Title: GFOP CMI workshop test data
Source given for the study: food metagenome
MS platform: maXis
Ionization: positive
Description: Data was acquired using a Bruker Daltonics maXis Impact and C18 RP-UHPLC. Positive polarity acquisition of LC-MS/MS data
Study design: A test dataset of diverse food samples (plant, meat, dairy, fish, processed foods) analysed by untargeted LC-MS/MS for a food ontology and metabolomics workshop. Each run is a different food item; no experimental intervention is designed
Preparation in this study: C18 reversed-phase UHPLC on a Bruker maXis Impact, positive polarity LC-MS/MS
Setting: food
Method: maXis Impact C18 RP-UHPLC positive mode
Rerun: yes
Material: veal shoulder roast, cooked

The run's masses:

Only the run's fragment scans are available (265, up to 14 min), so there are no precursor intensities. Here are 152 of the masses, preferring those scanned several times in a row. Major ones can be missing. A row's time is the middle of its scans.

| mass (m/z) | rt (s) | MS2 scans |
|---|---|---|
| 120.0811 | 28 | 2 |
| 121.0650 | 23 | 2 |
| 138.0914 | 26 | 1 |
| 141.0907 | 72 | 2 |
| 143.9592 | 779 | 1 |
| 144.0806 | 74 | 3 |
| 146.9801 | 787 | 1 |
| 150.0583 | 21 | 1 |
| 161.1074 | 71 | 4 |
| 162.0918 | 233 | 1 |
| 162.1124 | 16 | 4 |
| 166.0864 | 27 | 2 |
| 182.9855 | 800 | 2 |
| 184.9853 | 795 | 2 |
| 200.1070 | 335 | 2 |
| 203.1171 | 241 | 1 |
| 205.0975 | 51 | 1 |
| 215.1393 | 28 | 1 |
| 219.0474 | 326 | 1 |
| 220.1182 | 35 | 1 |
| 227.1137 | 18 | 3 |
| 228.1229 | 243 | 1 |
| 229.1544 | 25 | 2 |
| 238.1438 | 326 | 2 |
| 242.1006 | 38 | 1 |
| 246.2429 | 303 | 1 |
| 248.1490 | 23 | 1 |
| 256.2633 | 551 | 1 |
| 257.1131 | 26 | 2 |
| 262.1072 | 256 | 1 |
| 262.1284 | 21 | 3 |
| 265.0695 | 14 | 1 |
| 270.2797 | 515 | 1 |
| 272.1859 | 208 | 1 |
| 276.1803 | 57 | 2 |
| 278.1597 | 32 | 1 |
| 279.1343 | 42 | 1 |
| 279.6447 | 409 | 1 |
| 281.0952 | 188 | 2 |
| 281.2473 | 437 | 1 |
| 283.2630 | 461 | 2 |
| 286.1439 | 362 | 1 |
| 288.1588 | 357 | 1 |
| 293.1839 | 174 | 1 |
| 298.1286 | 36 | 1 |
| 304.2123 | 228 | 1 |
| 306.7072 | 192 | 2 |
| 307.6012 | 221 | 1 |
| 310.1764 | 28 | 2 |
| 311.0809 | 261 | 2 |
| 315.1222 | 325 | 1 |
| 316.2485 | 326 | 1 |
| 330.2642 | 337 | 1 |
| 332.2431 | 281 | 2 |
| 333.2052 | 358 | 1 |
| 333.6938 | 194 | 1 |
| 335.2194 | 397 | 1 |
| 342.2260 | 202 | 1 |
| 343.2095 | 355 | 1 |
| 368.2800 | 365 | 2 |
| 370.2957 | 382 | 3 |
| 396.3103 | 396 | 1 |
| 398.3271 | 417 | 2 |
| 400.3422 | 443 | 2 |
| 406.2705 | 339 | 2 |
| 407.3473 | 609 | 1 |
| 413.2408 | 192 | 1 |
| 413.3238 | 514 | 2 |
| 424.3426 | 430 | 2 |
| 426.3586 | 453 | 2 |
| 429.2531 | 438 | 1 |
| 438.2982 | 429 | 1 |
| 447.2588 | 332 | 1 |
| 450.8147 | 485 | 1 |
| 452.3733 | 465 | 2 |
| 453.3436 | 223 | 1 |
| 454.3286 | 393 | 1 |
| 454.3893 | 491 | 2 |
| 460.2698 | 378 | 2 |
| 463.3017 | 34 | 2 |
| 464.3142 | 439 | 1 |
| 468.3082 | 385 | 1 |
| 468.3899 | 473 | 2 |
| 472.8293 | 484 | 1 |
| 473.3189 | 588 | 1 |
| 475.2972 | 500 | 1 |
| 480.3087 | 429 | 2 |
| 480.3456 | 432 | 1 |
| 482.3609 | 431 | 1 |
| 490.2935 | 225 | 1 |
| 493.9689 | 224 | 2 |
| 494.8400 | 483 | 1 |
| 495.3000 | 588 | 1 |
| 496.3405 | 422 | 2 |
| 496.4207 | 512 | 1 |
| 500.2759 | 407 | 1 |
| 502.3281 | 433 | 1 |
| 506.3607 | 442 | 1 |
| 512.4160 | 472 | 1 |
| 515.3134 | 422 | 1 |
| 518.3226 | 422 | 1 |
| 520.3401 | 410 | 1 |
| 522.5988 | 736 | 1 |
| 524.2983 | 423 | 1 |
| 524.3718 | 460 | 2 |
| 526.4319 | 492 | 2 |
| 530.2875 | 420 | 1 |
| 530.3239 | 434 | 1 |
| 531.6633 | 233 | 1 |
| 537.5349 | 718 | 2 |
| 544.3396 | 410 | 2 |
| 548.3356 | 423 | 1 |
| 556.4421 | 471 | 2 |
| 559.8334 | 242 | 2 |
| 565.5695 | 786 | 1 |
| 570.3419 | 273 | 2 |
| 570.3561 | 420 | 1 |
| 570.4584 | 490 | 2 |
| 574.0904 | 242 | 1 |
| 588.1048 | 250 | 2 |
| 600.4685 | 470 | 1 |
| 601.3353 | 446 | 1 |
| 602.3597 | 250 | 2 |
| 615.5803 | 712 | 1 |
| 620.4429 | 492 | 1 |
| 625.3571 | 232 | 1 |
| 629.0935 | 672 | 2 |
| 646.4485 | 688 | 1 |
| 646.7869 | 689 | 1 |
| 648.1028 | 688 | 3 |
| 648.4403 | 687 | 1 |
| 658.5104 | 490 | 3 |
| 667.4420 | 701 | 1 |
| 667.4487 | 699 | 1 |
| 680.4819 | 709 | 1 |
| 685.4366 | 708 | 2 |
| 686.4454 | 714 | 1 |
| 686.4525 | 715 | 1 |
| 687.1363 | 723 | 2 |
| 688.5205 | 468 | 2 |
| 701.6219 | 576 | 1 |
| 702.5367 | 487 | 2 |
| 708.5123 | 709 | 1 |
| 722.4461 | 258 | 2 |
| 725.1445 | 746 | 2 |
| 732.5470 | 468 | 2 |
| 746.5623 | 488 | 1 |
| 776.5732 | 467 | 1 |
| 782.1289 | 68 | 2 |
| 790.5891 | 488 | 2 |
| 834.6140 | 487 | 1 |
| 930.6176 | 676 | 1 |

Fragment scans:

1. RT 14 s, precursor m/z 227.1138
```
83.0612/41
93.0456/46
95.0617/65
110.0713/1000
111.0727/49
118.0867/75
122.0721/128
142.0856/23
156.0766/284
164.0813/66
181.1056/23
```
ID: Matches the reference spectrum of Carnosine. Formula C9H14N4O3, ion [M+H]+, structure c1ncc(CC(N=C(O)CCN)C(=O)O)[nH]1. Class: Organic acids and derivatives / Peptidomimetics.
Annotated peaks: 156.0766 = C6H10N3O2+ | 122.0721 = C6H8N3+ | 110.0713 = C5H8N3+ histidine immonium | 93.0456 = C5H5N2+ | 83.0612 = C4H7N2+ (*Cc1cnc[nH]1)

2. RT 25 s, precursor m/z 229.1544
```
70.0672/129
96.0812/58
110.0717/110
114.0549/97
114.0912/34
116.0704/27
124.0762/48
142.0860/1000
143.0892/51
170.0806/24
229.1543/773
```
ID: [M]+ of C11H21N2O3; best candidate, uncertain: Tmap, CC(C(=O)N1CCCC1C(=O)[O-])[N+](C)(C)C. Confidence 0.68.
Possible structures (probability): Tmap, CC(C(=O)N1CCCC1C(=O)[O-])[N+](C)(C)C as [M]+ 0.68 | C[N+](C)(C)CCC(=O)N1CCCC1C(=O)O as [M]+ (in silico) 0.03 | other 0.29
Annotated peaks: 229.1543 = C11H21N2O3+ precursor | 142.0860 = C7H12NO2+ | 124.0762 = C7H10NO+ | 114.0549 = C5H8NO2+ | 96.0812 = C6H10N+

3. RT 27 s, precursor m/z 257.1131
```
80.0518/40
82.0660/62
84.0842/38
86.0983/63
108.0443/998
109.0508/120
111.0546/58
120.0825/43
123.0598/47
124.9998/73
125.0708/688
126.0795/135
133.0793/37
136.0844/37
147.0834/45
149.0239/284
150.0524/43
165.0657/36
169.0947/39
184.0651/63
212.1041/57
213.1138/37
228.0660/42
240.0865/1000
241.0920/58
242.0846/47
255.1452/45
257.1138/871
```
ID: [M+H]+ of C11H16N2O5; best candidate, uncertain: 1-(beta-Ribofuranosyl)-1,4-dihydronicotinamide, NC(=O)C1=CN(C2OC(CO)C(O)C2O)C=CC1. Confidence 0.56.
Possible structures for C11H16N2O5 [M+H]+ (probability): 1-(beta-Ribofuranosyl)-1,4-dihydronicotinamide, NC(=O)C1=CN(C2OC(CO)C(O)C2O)C=CC1 0.56 | NC(=O)C1=CN(C2(O)COC(CO)C2O)C=CC1 0.03 | other 0.41
Annotated peaks: 257.1138 = C11H17N2O5+ precursor | 240.0865 = C11H14NO5+ | 149.0239 = C8H5O3+ | 125.0708 = C6H9N2O+ | 111.0546 = C5H7N2O+ | 109.0508 = C3H9O4+ | 108.0443 = C6H6NO+ | 82.0660 = C5H8N+

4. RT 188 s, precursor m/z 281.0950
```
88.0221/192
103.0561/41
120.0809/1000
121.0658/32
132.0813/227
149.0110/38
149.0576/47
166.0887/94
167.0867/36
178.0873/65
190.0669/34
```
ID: [M+H]+ of C13H16N2O3S; probably 3-phenyl-2-(1,3-thiazolidine-4-carbonylamino)propanoic acid, O=C(O)C(Cc1ccccc1)NC(=O)C1CSCN1 or a near isomer. Confidence 0.72. Class: Carboxylic acids and derivatives.
Annotated peaks: 178.0873 = C10H12NO2+ | 132.0813 = C9H10N+ | 120.0809 = C8H10N+ | 88.0221 = C3H6NS+

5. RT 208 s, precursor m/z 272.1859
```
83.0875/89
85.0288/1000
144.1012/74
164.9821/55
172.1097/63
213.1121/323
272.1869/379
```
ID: CAR 7:1, C14H25NO4, [M+H]+; acylcarnitine by its class-specific fragments. Double-bond position and branching are not determined.
Annotated peaks: 272.1869 = C14H26NO4+ precursor | 213.1121 = C11H17O4+ | 85.0288 = C4H5O2+

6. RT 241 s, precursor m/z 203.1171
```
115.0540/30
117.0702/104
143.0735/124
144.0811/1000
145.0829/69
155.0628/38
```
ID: Neutral formula C12H14N2O ([M+H]+); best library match N-Acetyltryptamine, SMILES c1ccc2c(CCNC(C)=O)c[nH]c2c1. Compound class: Organoheterocyclic compounds / Indoles and derivatives.
Annotated peaks: 144.0811 = C10H10N+ (*CCc1c[nH]c2ccccc12) | 143.0735 = C10H9N+• | 117.0702 = C9H9+ | 115.0540 = C9H7+

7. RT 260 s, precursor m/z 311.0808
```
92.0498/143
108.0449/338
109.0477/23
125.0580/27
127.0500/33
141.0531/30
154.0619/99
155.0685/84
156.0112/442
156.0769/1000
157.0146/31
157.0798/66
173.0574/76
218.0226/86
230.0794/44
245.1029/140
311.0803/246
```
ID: Likely Sulfadimethoxine, COc1cc(NS(=O)(=O)c2ccc(N)cc2)nc(OC)n1 (C12H14N4O4S, [M+H]+). Confidence 0.79. Class: Benzene and substituted derivatives.
Possible structures for C12H14N4O4S [M+H]+ (probability): Sulfadimethoxine, COc1cc(NS(=O)(=O)c2ccc(N)cc2)nc(OC)n1 0.79 | sulphamoprine, COc1cc(OC)nc(NS(=O)(=O)c2ccc(N)cc2)n1 0.09 | Sulfadoxine, COc1ncnc(NS(=O)(=O)c2ccc(N)cc2)c1OC 0.05 | other 0.07
Annotated peaks: 311.0803 = C12H15N4O4S+ precursor | 245.1029 = C12H13N4O2+ | 218.0226 = C6H8N3O4S+ (*S(=O)(=O)Nc1cc(OC)nc(OC)n1) | 156.0769 = C6H10N3O2+ (*Nc1cc(OC)nc(OC)n1) | 156.0112 = C6H6NO2S+ (*S(=O)(=O)c1ccc(N)cc1) | 154.0619 = C6H8N3O2+ (*Nc1cc(OC)nc(OC)n1) | 108.0449 = C6H6NO+ | 92.0498 = C6H6N+ (*c1ccc(N)cc1)

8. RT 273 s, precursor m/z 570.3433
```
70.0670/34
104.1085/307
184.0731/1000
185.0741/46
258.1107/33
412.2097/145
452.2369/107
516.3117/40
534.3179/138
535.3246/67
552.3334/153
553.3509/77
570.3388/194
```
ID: A weak lead: LPC 18:1;O3, C26H52NO10P, [M+H]+. Confidence 0.91.
Annotated peaks: 570.3388 = C26H53NO10P+ precursor | 552.3334 = C26H51NO9P+ | 534.3179 = C26H49NO8P+ | 412.2097 = C17H35NO8P+ | 184.0731 = C5H15NO4P+

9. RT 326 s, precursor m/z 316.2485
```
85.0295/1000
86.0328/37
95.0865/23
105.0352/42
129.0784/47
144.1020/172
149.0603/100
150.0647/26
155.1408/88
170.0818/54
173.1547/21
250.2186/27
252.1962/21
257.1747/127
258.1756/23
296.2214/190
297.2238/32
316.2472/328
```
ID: Level 3: CAR 10:0 | C17H33NO4 | [M+H]+.
Annotated peaks: 316.2472 = C17H34NO4+ precursor | 257.1747 = C14H25O4+ | 170.0818 = C8H12NO3+ | 149.0603 = C9H9O2+ | 144.1020 = C7H14NO2+ | 85.0295 = C4H5O2+

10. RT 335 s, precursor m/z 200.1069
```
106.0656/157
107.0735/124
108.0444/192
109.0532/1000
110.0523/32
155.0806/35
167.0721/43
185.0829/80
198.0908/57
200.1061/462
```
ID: [M+H]+ of C13H13NO; a weak lead is 3-(4-methylanilino)phenol, Cc1ccc(Nc2cccc(O)c2)cc1 or something close to it. Confidence 0.51. Class: Benzene and substituted derivatives.
Annotated peaks: 200.1061 = C13H14NO+ precursor | 109.0532 = C6H7NO+• | 108.0444 = C6H6NO+ | 107.0735 = C7H9N+• | 106.0656 = C7H8N+

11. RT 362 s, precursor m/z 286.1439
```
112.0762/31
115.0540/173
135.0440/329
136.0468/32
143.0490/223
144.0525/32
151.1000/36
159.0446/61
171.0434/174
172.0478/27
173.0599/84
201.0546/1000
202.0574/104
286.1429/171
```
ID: Neutral formula C17H19NO3 ([M+H]+); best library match Piperine, SMILES C(C=Cc1ccc2c(c1)OCO2)=CC(=O)N1CCCCC1. (Alkaloids and derivatives).
Annotated peaks: 286.1429 = C17H20NO3+ precursor | 201.0546 = C12H9O3+ (*C(=O)C=CC=Cc1ccc2c(c1)OCO2) | 173.0599 = C11H9O2+ (*C=CC=Cc1ccc2c(c1)OCO2) | 159.0446 = C10H7O2+ | 143.0490 = C10H7O+ | 135.0440 = C8H7O2+ | 115.0540 = C9H7+ | 112.0762 = C6H10NO+ (*C(=O)N1CCCCC1)

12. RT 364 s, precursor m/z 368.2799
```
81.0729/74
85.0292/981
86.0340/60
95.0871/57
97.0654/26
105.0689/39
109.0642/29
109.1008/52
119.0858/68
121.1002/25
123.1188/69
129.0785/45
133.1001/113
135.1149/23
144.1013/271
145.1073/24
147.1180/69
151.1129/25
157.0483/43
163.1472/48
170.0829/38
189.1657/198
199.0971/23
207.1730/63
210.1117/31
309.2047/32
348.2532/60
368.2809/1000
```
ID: [M+H]+ of CAR 14:2, C21H37NO4 (rule-based lipid annotation).
Annotated peaks: 368.2809 = C21H38NO4+ precursor | 147.1180 = C11H15+ | 119.0858 = C9H11+ | 109.1008 = C8H13+ | 85.0292 = C4H5O2+

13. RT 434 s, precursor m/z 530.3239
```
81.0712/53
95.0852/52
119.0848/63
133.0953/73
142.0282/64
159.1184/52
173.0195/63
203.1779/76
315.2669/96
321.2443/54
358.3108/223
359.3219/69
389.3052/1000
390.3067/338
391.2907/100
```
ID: Level 3: LPE 22:4 | C27H48NO7P | [M+H]+.
Annotated peaks: 389.3052 = C25H41O3+ | 358.3108 = C24H40NO+ | 321.2443 = C20H33O3+ | 95.0852 = C7H11+

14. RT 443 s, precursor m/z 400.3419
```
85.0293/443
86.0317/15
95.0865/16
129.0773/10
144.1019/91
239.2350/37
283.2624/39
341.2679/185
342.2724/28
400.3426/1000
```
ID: Level 3: CAR 16:0 | C23H45NO4 | [M+H]+.
Annotated peaks: 400.3426 = C23H46NO4+ precursor | 341.2679 = C20H37O4+ | 144.1019 = C7H14NO2+ | 85.0293 = C4H5O2+

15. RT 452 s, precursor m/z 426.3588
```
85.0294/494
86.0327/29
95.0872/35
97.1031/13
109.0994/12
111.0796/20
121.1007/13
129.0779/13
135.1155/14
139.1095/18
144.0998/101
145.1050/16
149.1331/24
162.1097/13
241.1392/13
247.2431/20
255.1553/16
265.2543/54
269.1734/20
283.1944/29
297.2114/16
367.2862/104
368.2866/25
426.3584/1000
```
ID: C25H47NO4, seen as [M+H]+: CAR 18:1. The chain is known only by its carbons and double bonds. Belongs to acylcarnitine.
Annotated peaks: 426.3584 = C25H48NO4+ precursor | 367.2862 = C22H39O4+ | 265.2543 = C18H33O+ | 247.2431 = C18H31+ | 85.0294 = C4H5O2+

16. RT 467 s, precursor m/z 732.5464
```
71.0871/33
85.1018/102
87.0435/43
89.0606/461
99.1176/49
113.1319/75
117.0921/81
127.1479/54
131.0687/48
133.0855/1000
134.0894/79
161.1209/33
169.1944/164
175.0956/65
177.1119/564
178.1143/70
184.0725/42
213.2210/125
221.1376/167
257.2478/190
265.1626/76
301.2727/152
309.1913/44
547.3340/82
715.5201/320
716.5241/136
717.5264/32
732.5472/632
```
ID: [M+NH4]+ of C36H74O13; a weak lead is CCCCCCCCCCCCOCCOCCOCCOCCOCCOCCOCCOCCOCCOCCOCCOCCO or something close to it. Confidence 0.52. Class: Organooxygen compounds.
Possible structures for C36H74O13 [M+NH4]+ (probability): CCCCCCCCCCCCOCCOCCOCCOCCOCCOCCOCCOCCOCCOCCOCCOCCO 0.42 | other 0.58
Annotated peaks: 732.5472 = C36H78NO13+ precursor | 715.5201 = C36H75O13+ | 547.3340 = C24H51O13+ | 309.1913 = C14H29O7+ | 257.2478 = C16H33O2+ | 213.2210 = C14H29O+ | 177.1119 = C8H17O4+ | 133.0855 = C6H13O3+ | 127.1479 = C9H19+ | 117.0921 = C6H13O2+ | 113.1319 = C8H17+ | 99.1176 = C7H15+ | 89.0606 = C4H9O2+ | 87.0435 = C4H7O2+ | 85.1018 = C6H13+

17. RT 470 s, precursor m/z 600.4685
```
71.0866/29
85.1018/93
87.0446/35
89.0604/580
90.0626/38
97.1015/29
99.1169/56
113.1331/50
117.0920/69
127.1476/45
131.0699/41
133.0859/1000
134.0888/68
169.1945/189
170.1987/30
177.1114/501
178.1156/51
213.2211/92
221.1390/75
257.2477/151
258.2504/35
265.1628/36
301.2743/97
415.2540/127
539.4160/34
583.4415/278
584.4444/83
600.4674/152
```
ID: [M+NH4]+ of C30H62O10; a weak lead is Polidocanol, CCCCCCCCCCCCOCCOCCOCCOCCOCCOCCOCCOCCOCCO or something close to it. Confidence 0.58. Class: Organooxygen compounds.
Annotated peaks: 600.4674 = C30H66NO10+ precursor | 583.4415 = C30H63O10+ | 415.2540 = C18H39O10+ | 301.2743 = C18H37O3+ | 257.2477 = C16H33O2+ | 221.1390 = C10H21O5+ | 213.2211 = C14H29O+ | 133.0859 = C6H13O3+ | 131.0699 = C6H11O3+ | 127.1476 = C9H19+ | 117.0920 = C6H13O2+ | 113.1331 = C8H17+ | 99.1169 = C7H15+ | 89.0604 = C4H9O2+ | 85.1018 = C6H13+

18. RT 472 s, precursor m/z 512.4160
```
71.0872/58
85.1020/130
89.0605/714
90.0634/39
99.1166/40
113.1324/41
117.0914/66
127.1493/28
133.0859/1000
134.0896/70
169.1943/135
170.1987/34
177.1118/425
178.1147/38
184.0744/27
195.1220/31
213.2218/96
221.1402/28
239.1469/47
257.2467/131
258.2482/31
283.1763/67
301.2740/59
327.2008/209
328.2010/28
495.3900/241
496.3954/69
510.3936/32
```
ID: [M+NH4]+ of C26H54O8; a weak lead is Dodecylheptaglycol, CCCCCCCCCCCCOCCOCCOCCOCCOCCOCCOCCO or something close to it. Confidence 0.69. Class: Organooxygen compounds.
Annotated peaks: 495.3900 = C26H55O8+ | 327.2008 = C14H31O8+ | 283.1763 = C12H27O7+ | 213.2218 = C14H29O+ | 177.1118 = C8H17O4+ | 133.0859 = C6H13O3+ | 117.0914 = C6H13O2+ | 113.1324 = C8H17+ | 99.1166 = C7H15+ | 89.0605 = C4H9O2+ | 85.1020 = C6H13+

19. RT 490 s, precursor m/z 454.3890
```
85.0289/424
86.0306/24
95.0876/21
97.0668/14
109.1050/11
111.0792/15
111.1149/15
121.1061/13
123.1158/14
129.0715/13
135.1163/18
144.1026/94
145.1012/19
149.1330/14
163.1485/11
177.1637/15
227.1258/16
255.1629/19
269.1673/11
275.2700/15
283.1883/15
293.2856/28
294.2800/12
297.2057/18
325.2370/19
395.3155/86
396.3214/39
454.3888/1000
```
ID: Lipid: CAR 20:1 (C27H51NO4, [M+H]+).
Annotated peaks: 454.3888 = C27H52NO4+ precursor | 395.3155 = C24H43O4+ | 325.2370 = C19H33O4+ | 297.2057 = C17H29O4+ | 293.2856 = C20H37O+ | 145.1012 = C11H13+ | 144.1026 = C7H14NO2+ | 135.1163 = C10H15+ | 85.0289 = C4H5O2+

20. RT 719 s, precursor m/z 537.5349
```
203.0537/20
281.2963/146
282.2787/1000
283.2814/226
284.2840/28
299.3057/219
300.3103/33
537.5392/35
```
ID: [M+H]+ of C34H68N2O2; a weak lead is N-[2-(hexadecanoylamino)ethyl]hexadecanamide, CCCCCCCCCCCCCCCC(=O)NCCNC(=O)CCCCCCCCCCCCCCC or something close to it. Confidence 0.68. Class: Fatty Acyls.
Annotated peaks: 537.5392 = C34H69N2O2+ precursor | 299.3057 = C18H39N2O+ | 282.2787 = C18H36NO+ | 281.2963 = C18H37N2+

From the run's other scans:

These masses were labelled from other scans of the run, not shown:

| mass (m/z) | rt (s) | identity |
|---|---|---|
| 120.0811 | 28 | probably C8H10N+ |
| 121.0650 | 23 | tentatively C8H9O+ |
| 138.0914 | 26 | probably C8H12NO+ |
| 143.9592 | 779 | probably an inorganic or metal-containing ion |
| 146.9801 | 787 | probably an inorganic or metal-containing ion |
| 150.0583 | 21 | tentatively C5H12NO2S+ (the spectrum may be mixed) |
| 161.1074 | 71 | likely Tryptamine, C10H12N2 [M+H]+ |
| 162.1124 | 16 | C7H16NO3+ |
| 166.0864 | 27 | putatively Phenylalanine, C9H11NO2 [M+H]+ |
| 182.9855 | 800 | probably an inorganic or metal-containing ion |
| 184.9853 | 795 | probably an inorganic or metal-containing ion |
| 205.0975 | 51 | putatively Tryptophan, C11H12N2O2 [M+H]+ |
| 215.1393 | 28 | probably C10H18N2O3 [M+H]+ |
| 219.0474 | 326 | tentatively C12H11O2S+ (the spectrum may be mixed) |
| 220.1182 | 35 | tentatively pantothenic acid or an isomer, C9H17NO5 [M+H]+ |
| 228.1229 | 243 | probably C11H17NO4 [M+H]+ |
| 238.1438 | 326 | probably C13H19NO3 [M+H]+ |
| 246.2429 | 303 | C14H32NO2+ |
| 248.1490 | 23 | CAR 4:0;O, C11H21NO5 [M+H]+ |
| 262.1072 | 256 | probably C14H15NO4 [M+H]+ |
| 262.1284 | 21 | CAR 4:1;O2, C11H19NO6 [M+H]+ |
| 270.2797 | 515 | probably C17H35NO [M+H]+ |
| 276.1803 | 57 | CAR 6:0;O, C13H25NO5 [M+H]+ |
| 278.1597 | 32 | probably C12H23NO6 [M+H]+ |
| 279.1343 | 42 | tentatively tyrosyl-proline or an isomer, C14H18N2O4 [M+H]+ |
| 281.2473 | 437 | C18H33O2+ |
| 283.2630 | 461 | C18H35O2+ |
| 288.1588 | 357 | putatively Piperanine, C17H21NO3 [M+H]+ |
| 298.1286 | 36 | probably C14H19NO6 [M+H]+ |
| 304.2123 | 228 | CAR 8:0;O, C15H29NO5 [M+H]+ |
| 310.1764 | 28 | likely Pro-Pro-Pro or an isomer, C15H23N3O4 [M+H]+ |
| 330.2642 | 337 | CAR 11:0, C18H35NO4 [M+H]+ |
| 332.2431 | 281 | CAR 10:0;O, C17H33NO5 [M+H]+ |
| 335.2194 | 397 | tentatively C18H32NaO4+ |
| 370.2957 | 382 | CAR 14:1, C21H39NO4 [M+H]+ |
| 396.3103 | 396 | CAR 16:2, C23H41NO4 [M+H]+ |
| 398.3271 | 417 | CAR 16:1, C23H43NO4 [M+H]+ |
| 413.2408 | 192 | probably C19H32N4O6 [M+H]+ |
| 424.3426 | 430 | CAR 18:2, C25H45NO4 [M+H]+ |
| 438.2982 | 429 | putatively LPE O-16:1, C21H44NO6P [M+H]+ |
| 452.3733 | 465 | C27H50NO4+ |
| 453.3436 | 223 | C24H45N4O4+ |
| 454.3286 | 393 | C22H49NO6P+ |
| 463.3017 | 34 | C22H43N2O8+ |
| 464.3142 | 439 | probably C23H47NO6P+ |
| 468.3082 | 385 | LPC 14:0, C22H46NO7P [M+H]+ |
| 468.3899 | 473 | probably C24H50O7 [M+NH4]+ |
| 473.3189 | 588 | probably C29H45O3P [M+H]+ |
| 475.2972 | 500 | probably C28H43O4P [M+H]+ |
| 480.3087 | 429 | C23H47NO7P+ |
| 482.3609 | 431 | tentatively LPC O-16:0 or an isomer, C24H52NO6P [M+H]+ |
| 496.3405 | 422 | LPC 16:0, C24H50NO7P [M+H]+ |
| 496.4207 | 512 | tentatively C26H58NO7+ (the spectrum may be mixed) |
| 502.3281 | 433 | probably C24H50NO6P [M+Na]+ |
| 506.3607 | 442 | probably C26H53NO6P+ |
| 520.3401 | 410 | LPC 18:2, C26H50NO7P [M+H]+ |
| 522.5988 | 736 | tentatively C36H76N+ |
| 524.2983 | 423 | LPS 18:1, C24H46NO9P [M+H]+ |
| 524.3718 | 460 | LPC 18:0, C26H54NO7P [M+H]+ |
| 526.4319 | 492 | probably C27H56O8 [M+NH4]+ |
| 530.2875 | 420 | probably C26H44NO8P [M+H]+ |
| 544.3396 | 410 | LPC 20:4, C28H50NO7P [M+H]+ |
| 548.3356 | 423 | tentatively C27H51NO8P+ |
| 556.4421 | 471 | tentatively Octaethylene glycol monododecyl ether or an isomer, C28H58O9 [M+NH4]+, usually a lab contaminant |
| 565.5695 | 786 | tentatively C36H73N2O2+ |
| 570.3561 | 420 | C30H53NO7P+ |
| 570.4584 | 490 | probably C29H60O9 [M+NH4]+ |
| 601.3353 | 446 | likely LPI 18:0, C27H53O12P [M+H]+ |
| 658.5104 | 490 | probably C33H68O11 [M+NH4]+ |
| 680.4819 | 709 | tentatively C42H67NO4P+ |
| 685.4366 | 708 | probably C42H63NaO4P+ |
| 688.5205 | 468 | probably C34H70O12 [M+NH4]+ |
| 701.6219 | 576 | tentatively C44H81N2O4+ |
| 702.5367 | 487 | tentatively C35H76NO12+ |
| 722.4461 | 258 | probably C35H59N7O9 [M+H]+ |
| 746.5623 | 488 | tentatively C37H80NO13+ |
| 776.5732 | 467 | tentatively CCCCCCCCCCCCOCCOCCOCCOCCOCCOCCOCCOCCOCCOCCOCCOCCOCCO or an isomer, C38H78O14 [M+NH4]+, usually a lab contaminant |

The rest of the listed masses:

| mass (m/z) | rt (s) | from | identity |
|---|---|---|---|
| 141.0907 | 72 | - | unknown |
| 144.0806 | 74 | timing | probably [M+H-NH3]+ of the molecule that gives 161.1074 (likely Tryptamine) |
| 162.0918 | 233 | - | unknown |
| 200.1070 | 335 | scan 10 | tentatively 3-(4-methylanilino)phenol or an isomer, C13H13NO [M+H]+ |
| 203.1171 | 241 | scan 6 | putatively N-Acetyltryptamine, C12H14N2O [M+H]+ |
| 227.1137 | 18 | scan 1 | putatively Carnosine, C9H14N4O3 [M+H]+ |
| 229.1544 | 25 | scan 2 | tentatively Tmap, C11H21N2O3 [M]+ |
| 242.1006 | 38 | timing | probably [M+Na]+ of the molecule that gives 220.1182 (tentatively pantothenic acid or an isomer) |
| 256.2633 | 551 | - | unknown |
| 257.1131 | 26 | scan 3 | tentatively 1-(beta-Ribofuranosyl)-1,4-dihydronicotinamide, C11H16N2O5 [M+H]+ |
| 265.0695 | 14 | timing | probably [M+K]+ of the molecule that gives 227.1137 (putatively Carnosine) |
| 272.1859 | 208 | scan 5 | CAR 7:1, C14H25NO4 [M+H]+ |
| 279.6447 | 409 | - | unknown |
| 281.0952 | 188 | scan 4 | likely 3-phenyl-2-(1,3-thiazolidine-4-carbonylamino)propanoic acid or an isomer, C13H16N2O3S [M+H]+ |
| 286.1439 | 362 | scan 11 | putatively Piperine, C17H19NO3 [M+H]+ |
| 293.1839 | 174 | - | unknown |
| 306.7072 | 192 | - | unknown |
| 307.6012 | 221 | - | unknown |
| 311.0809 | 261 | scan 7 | likely Sulfadimethoxine, C12H14N4O4S [M+H]+, often an added standard |
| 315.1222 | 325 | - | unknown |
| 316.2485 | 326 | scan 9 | CAR 10:0, C17H33NO4 [M+H]+ |
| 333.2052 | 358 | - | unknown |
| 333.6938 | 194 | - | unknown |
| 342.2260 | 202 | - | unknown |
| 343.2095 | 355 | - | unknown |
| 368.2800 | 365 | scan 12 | CAR 14:2, C21H37NO4 [M+H]+ |
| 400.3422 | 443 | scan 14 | CAR 16:0, C23H45NO4 [M+H]+ |
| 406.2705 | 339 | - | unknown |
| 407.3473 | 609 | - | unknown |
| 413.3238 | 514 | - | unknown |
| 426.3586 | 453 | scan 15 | putatively CAR 18:1, C25H47NO4 [M+H]+ |
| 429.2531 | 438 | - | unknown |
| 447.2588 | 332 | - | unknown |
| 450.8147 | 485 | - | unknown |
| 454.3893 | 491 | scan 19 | CAR 20:1, C27H51NO4 [M+H]+ |
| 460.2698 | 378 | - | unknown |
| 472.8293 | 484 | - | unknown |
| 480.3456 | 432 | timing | probably [M+H]+ of the molecule that gives 502.3281 (C24H50NO6P) |
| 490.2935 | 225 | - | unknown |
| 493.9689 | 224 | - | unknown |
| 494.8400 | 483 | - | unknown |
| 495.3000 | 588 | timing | probably [M+Na]+ of the molecule that gives 473.3189 (C29H45O3P) |
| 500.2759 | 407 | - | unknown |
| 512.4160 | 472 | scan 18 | tentatively Dodecylheptaglycol or an isomer, C26H54O8 [M+NH4]+, usually a lab contaminant |
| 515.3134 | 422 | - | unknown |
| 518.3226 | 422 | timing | probably [M+Na]+ of the molecule that gives 496.3405 (LPC 16:0) |
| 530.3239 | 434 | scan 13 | LPE 22:4, C27H48NO7P [M+H]+ |
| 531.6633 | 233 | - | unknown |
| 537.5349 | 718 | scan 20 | tentatively N-[2-(hexadecanoylamino)ethyl]hexadecanamide or an isomer, C34H68N2O2 [M+H]+, usually a lab contaminant |
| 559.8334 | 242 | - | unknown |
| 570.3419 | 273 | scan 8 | tentatively LPC 18:1;O3, C26H52NO10P [M+H]+ |
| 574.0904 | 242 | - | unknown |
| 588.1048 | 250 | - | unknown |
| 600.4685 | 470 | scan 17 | tentatively Polidocanol or an isomer, C30H62O10 [M+NH4]+, usually a lab contaminant |
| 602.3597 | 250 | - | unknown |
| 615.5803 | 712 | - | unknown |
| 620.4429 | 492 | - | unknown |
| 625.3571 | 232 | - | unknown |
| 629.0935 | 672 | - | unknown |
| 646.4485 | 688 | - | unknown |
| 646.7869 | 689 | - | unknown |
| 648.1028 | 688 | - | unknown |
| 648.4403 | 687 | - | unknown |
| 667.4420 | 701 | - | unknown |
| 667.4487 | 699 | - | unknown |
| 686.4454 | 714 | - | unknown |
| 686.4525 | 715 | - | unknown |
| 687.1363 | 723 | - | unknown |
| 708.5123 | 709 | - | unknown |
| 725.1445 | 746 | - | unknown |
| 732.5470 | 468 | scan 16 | tentatively CCCCCCCCCCCCOCCOCCOCCOCCOCCOCCOCCOCCOCCOCCOCCOCCO or an isomer, C36H74O13 [M+NH4]+, usually a lab contaminant |
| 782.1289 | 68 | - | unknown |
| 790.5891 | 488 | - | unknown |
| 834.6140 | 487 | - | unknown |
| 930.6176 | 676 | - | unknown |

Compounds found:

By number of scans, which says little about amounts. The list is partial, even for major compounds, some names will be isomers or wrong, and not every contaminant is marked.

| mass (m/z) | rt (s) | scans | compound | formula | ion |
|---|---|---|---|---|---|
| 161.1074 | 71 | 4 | likely Tryptamine | C10H12N2 | [M+H]+ |
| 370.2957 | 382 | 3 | CAR 14:1 | C21H39NO4 | [M+H]+ |
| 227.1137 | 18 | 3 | putatively Carnosine | C9H14N4O3 | [M+H]+ |
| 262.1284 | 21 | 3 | CAR 4:1;O2 | C11H19NO6 | [M+H]+ |
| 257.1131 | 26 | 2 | tentatively 1-(beta-Ribofuranosyl)-1,4-dihydronicotinamide | C11H16N2O5 | [M+H]+ |
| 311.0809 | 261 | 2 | likely Sulfadimethoxine, often an added standard | C12H14N4O4S | [M+H]+ |
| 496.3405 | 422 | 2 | LPC 16:0 | C24H50NO7P | [M+H]+ |
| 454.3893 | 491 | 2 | CAR 20:1 | C27H51NO4 | [M+H]+ |
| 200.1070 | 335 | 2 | tentatively 3-(4-methylanilino)phenol or an isomer | C13H13NO | [M+H]+ |
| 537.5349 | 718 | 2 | tentatively N-[2-(hexadecanoylamino)ethyl]hexadecanamide or an isomer, usually a lab contaminant | C34H68N2O2 | [M+H]+ |
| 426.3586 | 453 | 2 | putatively CAR 18:1 | C25H47NO4 | [M+H]+ |
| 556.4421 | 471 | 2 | tentatively Octaethylene glycol monododecyl ether or an isomer, usually a lab contaminant | C28H58O9 | [M+NH4]+ |
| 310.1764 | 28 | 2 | likely Pro-Pro-Pro or an isomer | C15H23N3O4 | [M+H]+ |
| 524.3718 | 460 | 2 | LPC 18:0 | C26H54NO7P | [M+H]+ |
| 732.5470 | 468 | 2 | tentatively CCCCCCCCCCCCOCCOCCOCCOCCOCCOCCOCCOCCOCCOCCOCCOCCO or an isomer, usually a lab contaminant | C36H74O13 | [M+NH4]+ |
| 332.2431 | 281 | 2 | CAR 10:0;O | C17H33NO5 | [M+H]+ |
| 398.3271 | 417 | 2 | CAR 16:1 | C23H43NO4 | [M+H]+ |
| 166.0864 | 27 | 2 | putatively Phenylalanine | C9H11NO2 | [M+H]+ |
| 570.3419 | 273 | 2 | tentatively LPC 18:1;O3 | C26H52NO10P | [M+H]+ |
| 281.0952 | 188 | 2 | likely 3-phenyl-2-(1,3-thiazolidine-4-carbonylamino)propanoic acid or an isomer | C13H16N2O3S | [M+H]+ |
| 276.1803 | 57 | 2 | CAR 6:0;O | C13H25NO5 | [M+H]+ |
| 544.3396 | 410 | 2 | LPC 20:4 | C28H50NO7P | [M+H]+ |
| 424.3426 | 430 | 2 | CAR 18:2 | C25H45NO4 | [M+H]+ |
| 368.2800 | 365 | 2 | CAR 14:2 | C21H37NO4 | [M+H]+ |
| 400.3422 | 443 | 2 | CAR 16:0 | C23H45NO4 | [M+H]+ |
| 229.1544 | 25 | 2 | tentatively Tmap | C11H21N2O3 | [M]+ |
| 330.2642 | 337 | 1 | CAR 11:0 | C18H35NO4 | [M+H]+ |
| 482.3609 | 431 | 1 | tentatively LPC O-16:0 or an isomer | C24H52NO6P | [M+H]+ |
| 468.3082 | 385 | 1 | LPC 14:0 | C22H46NO7P | [M+H]+ |
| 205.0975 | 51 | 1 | putatively Tryptophan | C11H12N2O2 | [M+H]+ |
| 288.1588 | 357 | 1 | putatively Piperanine | C17H21NO3 | [M+H]+ |
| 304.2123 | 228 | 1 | CAR 8:0;O | C15H29NO5 | [M+H]+ |
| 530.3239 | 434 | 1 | LPE 22:4 | C27H48NO7P | [M+H]+ |
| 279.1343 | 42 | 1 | tentatively tyrosyl-proline or an isomer | C14H18N2O4 | [M+H]+ |
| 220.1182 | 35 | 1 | tentatively pantothenic acid or an isomer | C9H17NO5 | [M+H]+ |
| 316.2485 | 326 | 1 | CAR 10:0 | C17H33NO4 | [M+H]+ |
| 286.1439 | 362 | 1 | putatively Piperine | C17H19NO3 | [M+H]+ |
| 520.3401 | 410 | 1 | LPC 18:2 | C26H50NO7P | [M+H]+ |
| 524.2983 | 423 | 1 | LPS 18:1 | C24H46NO9P | [M+H]+ |
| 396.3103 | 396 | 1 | CAR 16:2 | C23H41NO4 | [M+H]+ |
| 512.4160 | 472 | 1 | tentatively Dodecylheptaglycol or an isomer, usually a lab contaminant | C26H54O8 | [M+NH4]+ |
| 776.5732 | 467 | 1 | tentatively CCCCCCCCCCCCOCCOCCOCCOCCOCCOCCOCCOCCOCCOCCOCCOCCOCCO or an isomer, usually a lab contaminant | C38H78O14 | [M+NH4]+ |
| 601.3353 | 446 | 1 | likely LPI 18:0 | C27H53O12P | [M+H]+ |
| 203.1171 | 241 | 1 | putatively N-Acetyltryptamine | C12H14N2O | [M+H]+ |
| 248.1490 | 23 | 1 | CAR 4:0;O | C11H21NO5 | [M+H]+ |
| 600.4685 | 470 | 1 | tentatively Polidocanol or an isomer, usually a lab contaminant | C30H62O10 | [M+NH4]+ |
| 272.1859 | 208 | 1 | CAR 7:1 | C14H25NO4 | [M+H]+ |
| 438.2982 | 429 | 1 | putatively LPE O-16:1 | C21H44NO6P | [M+H]+ |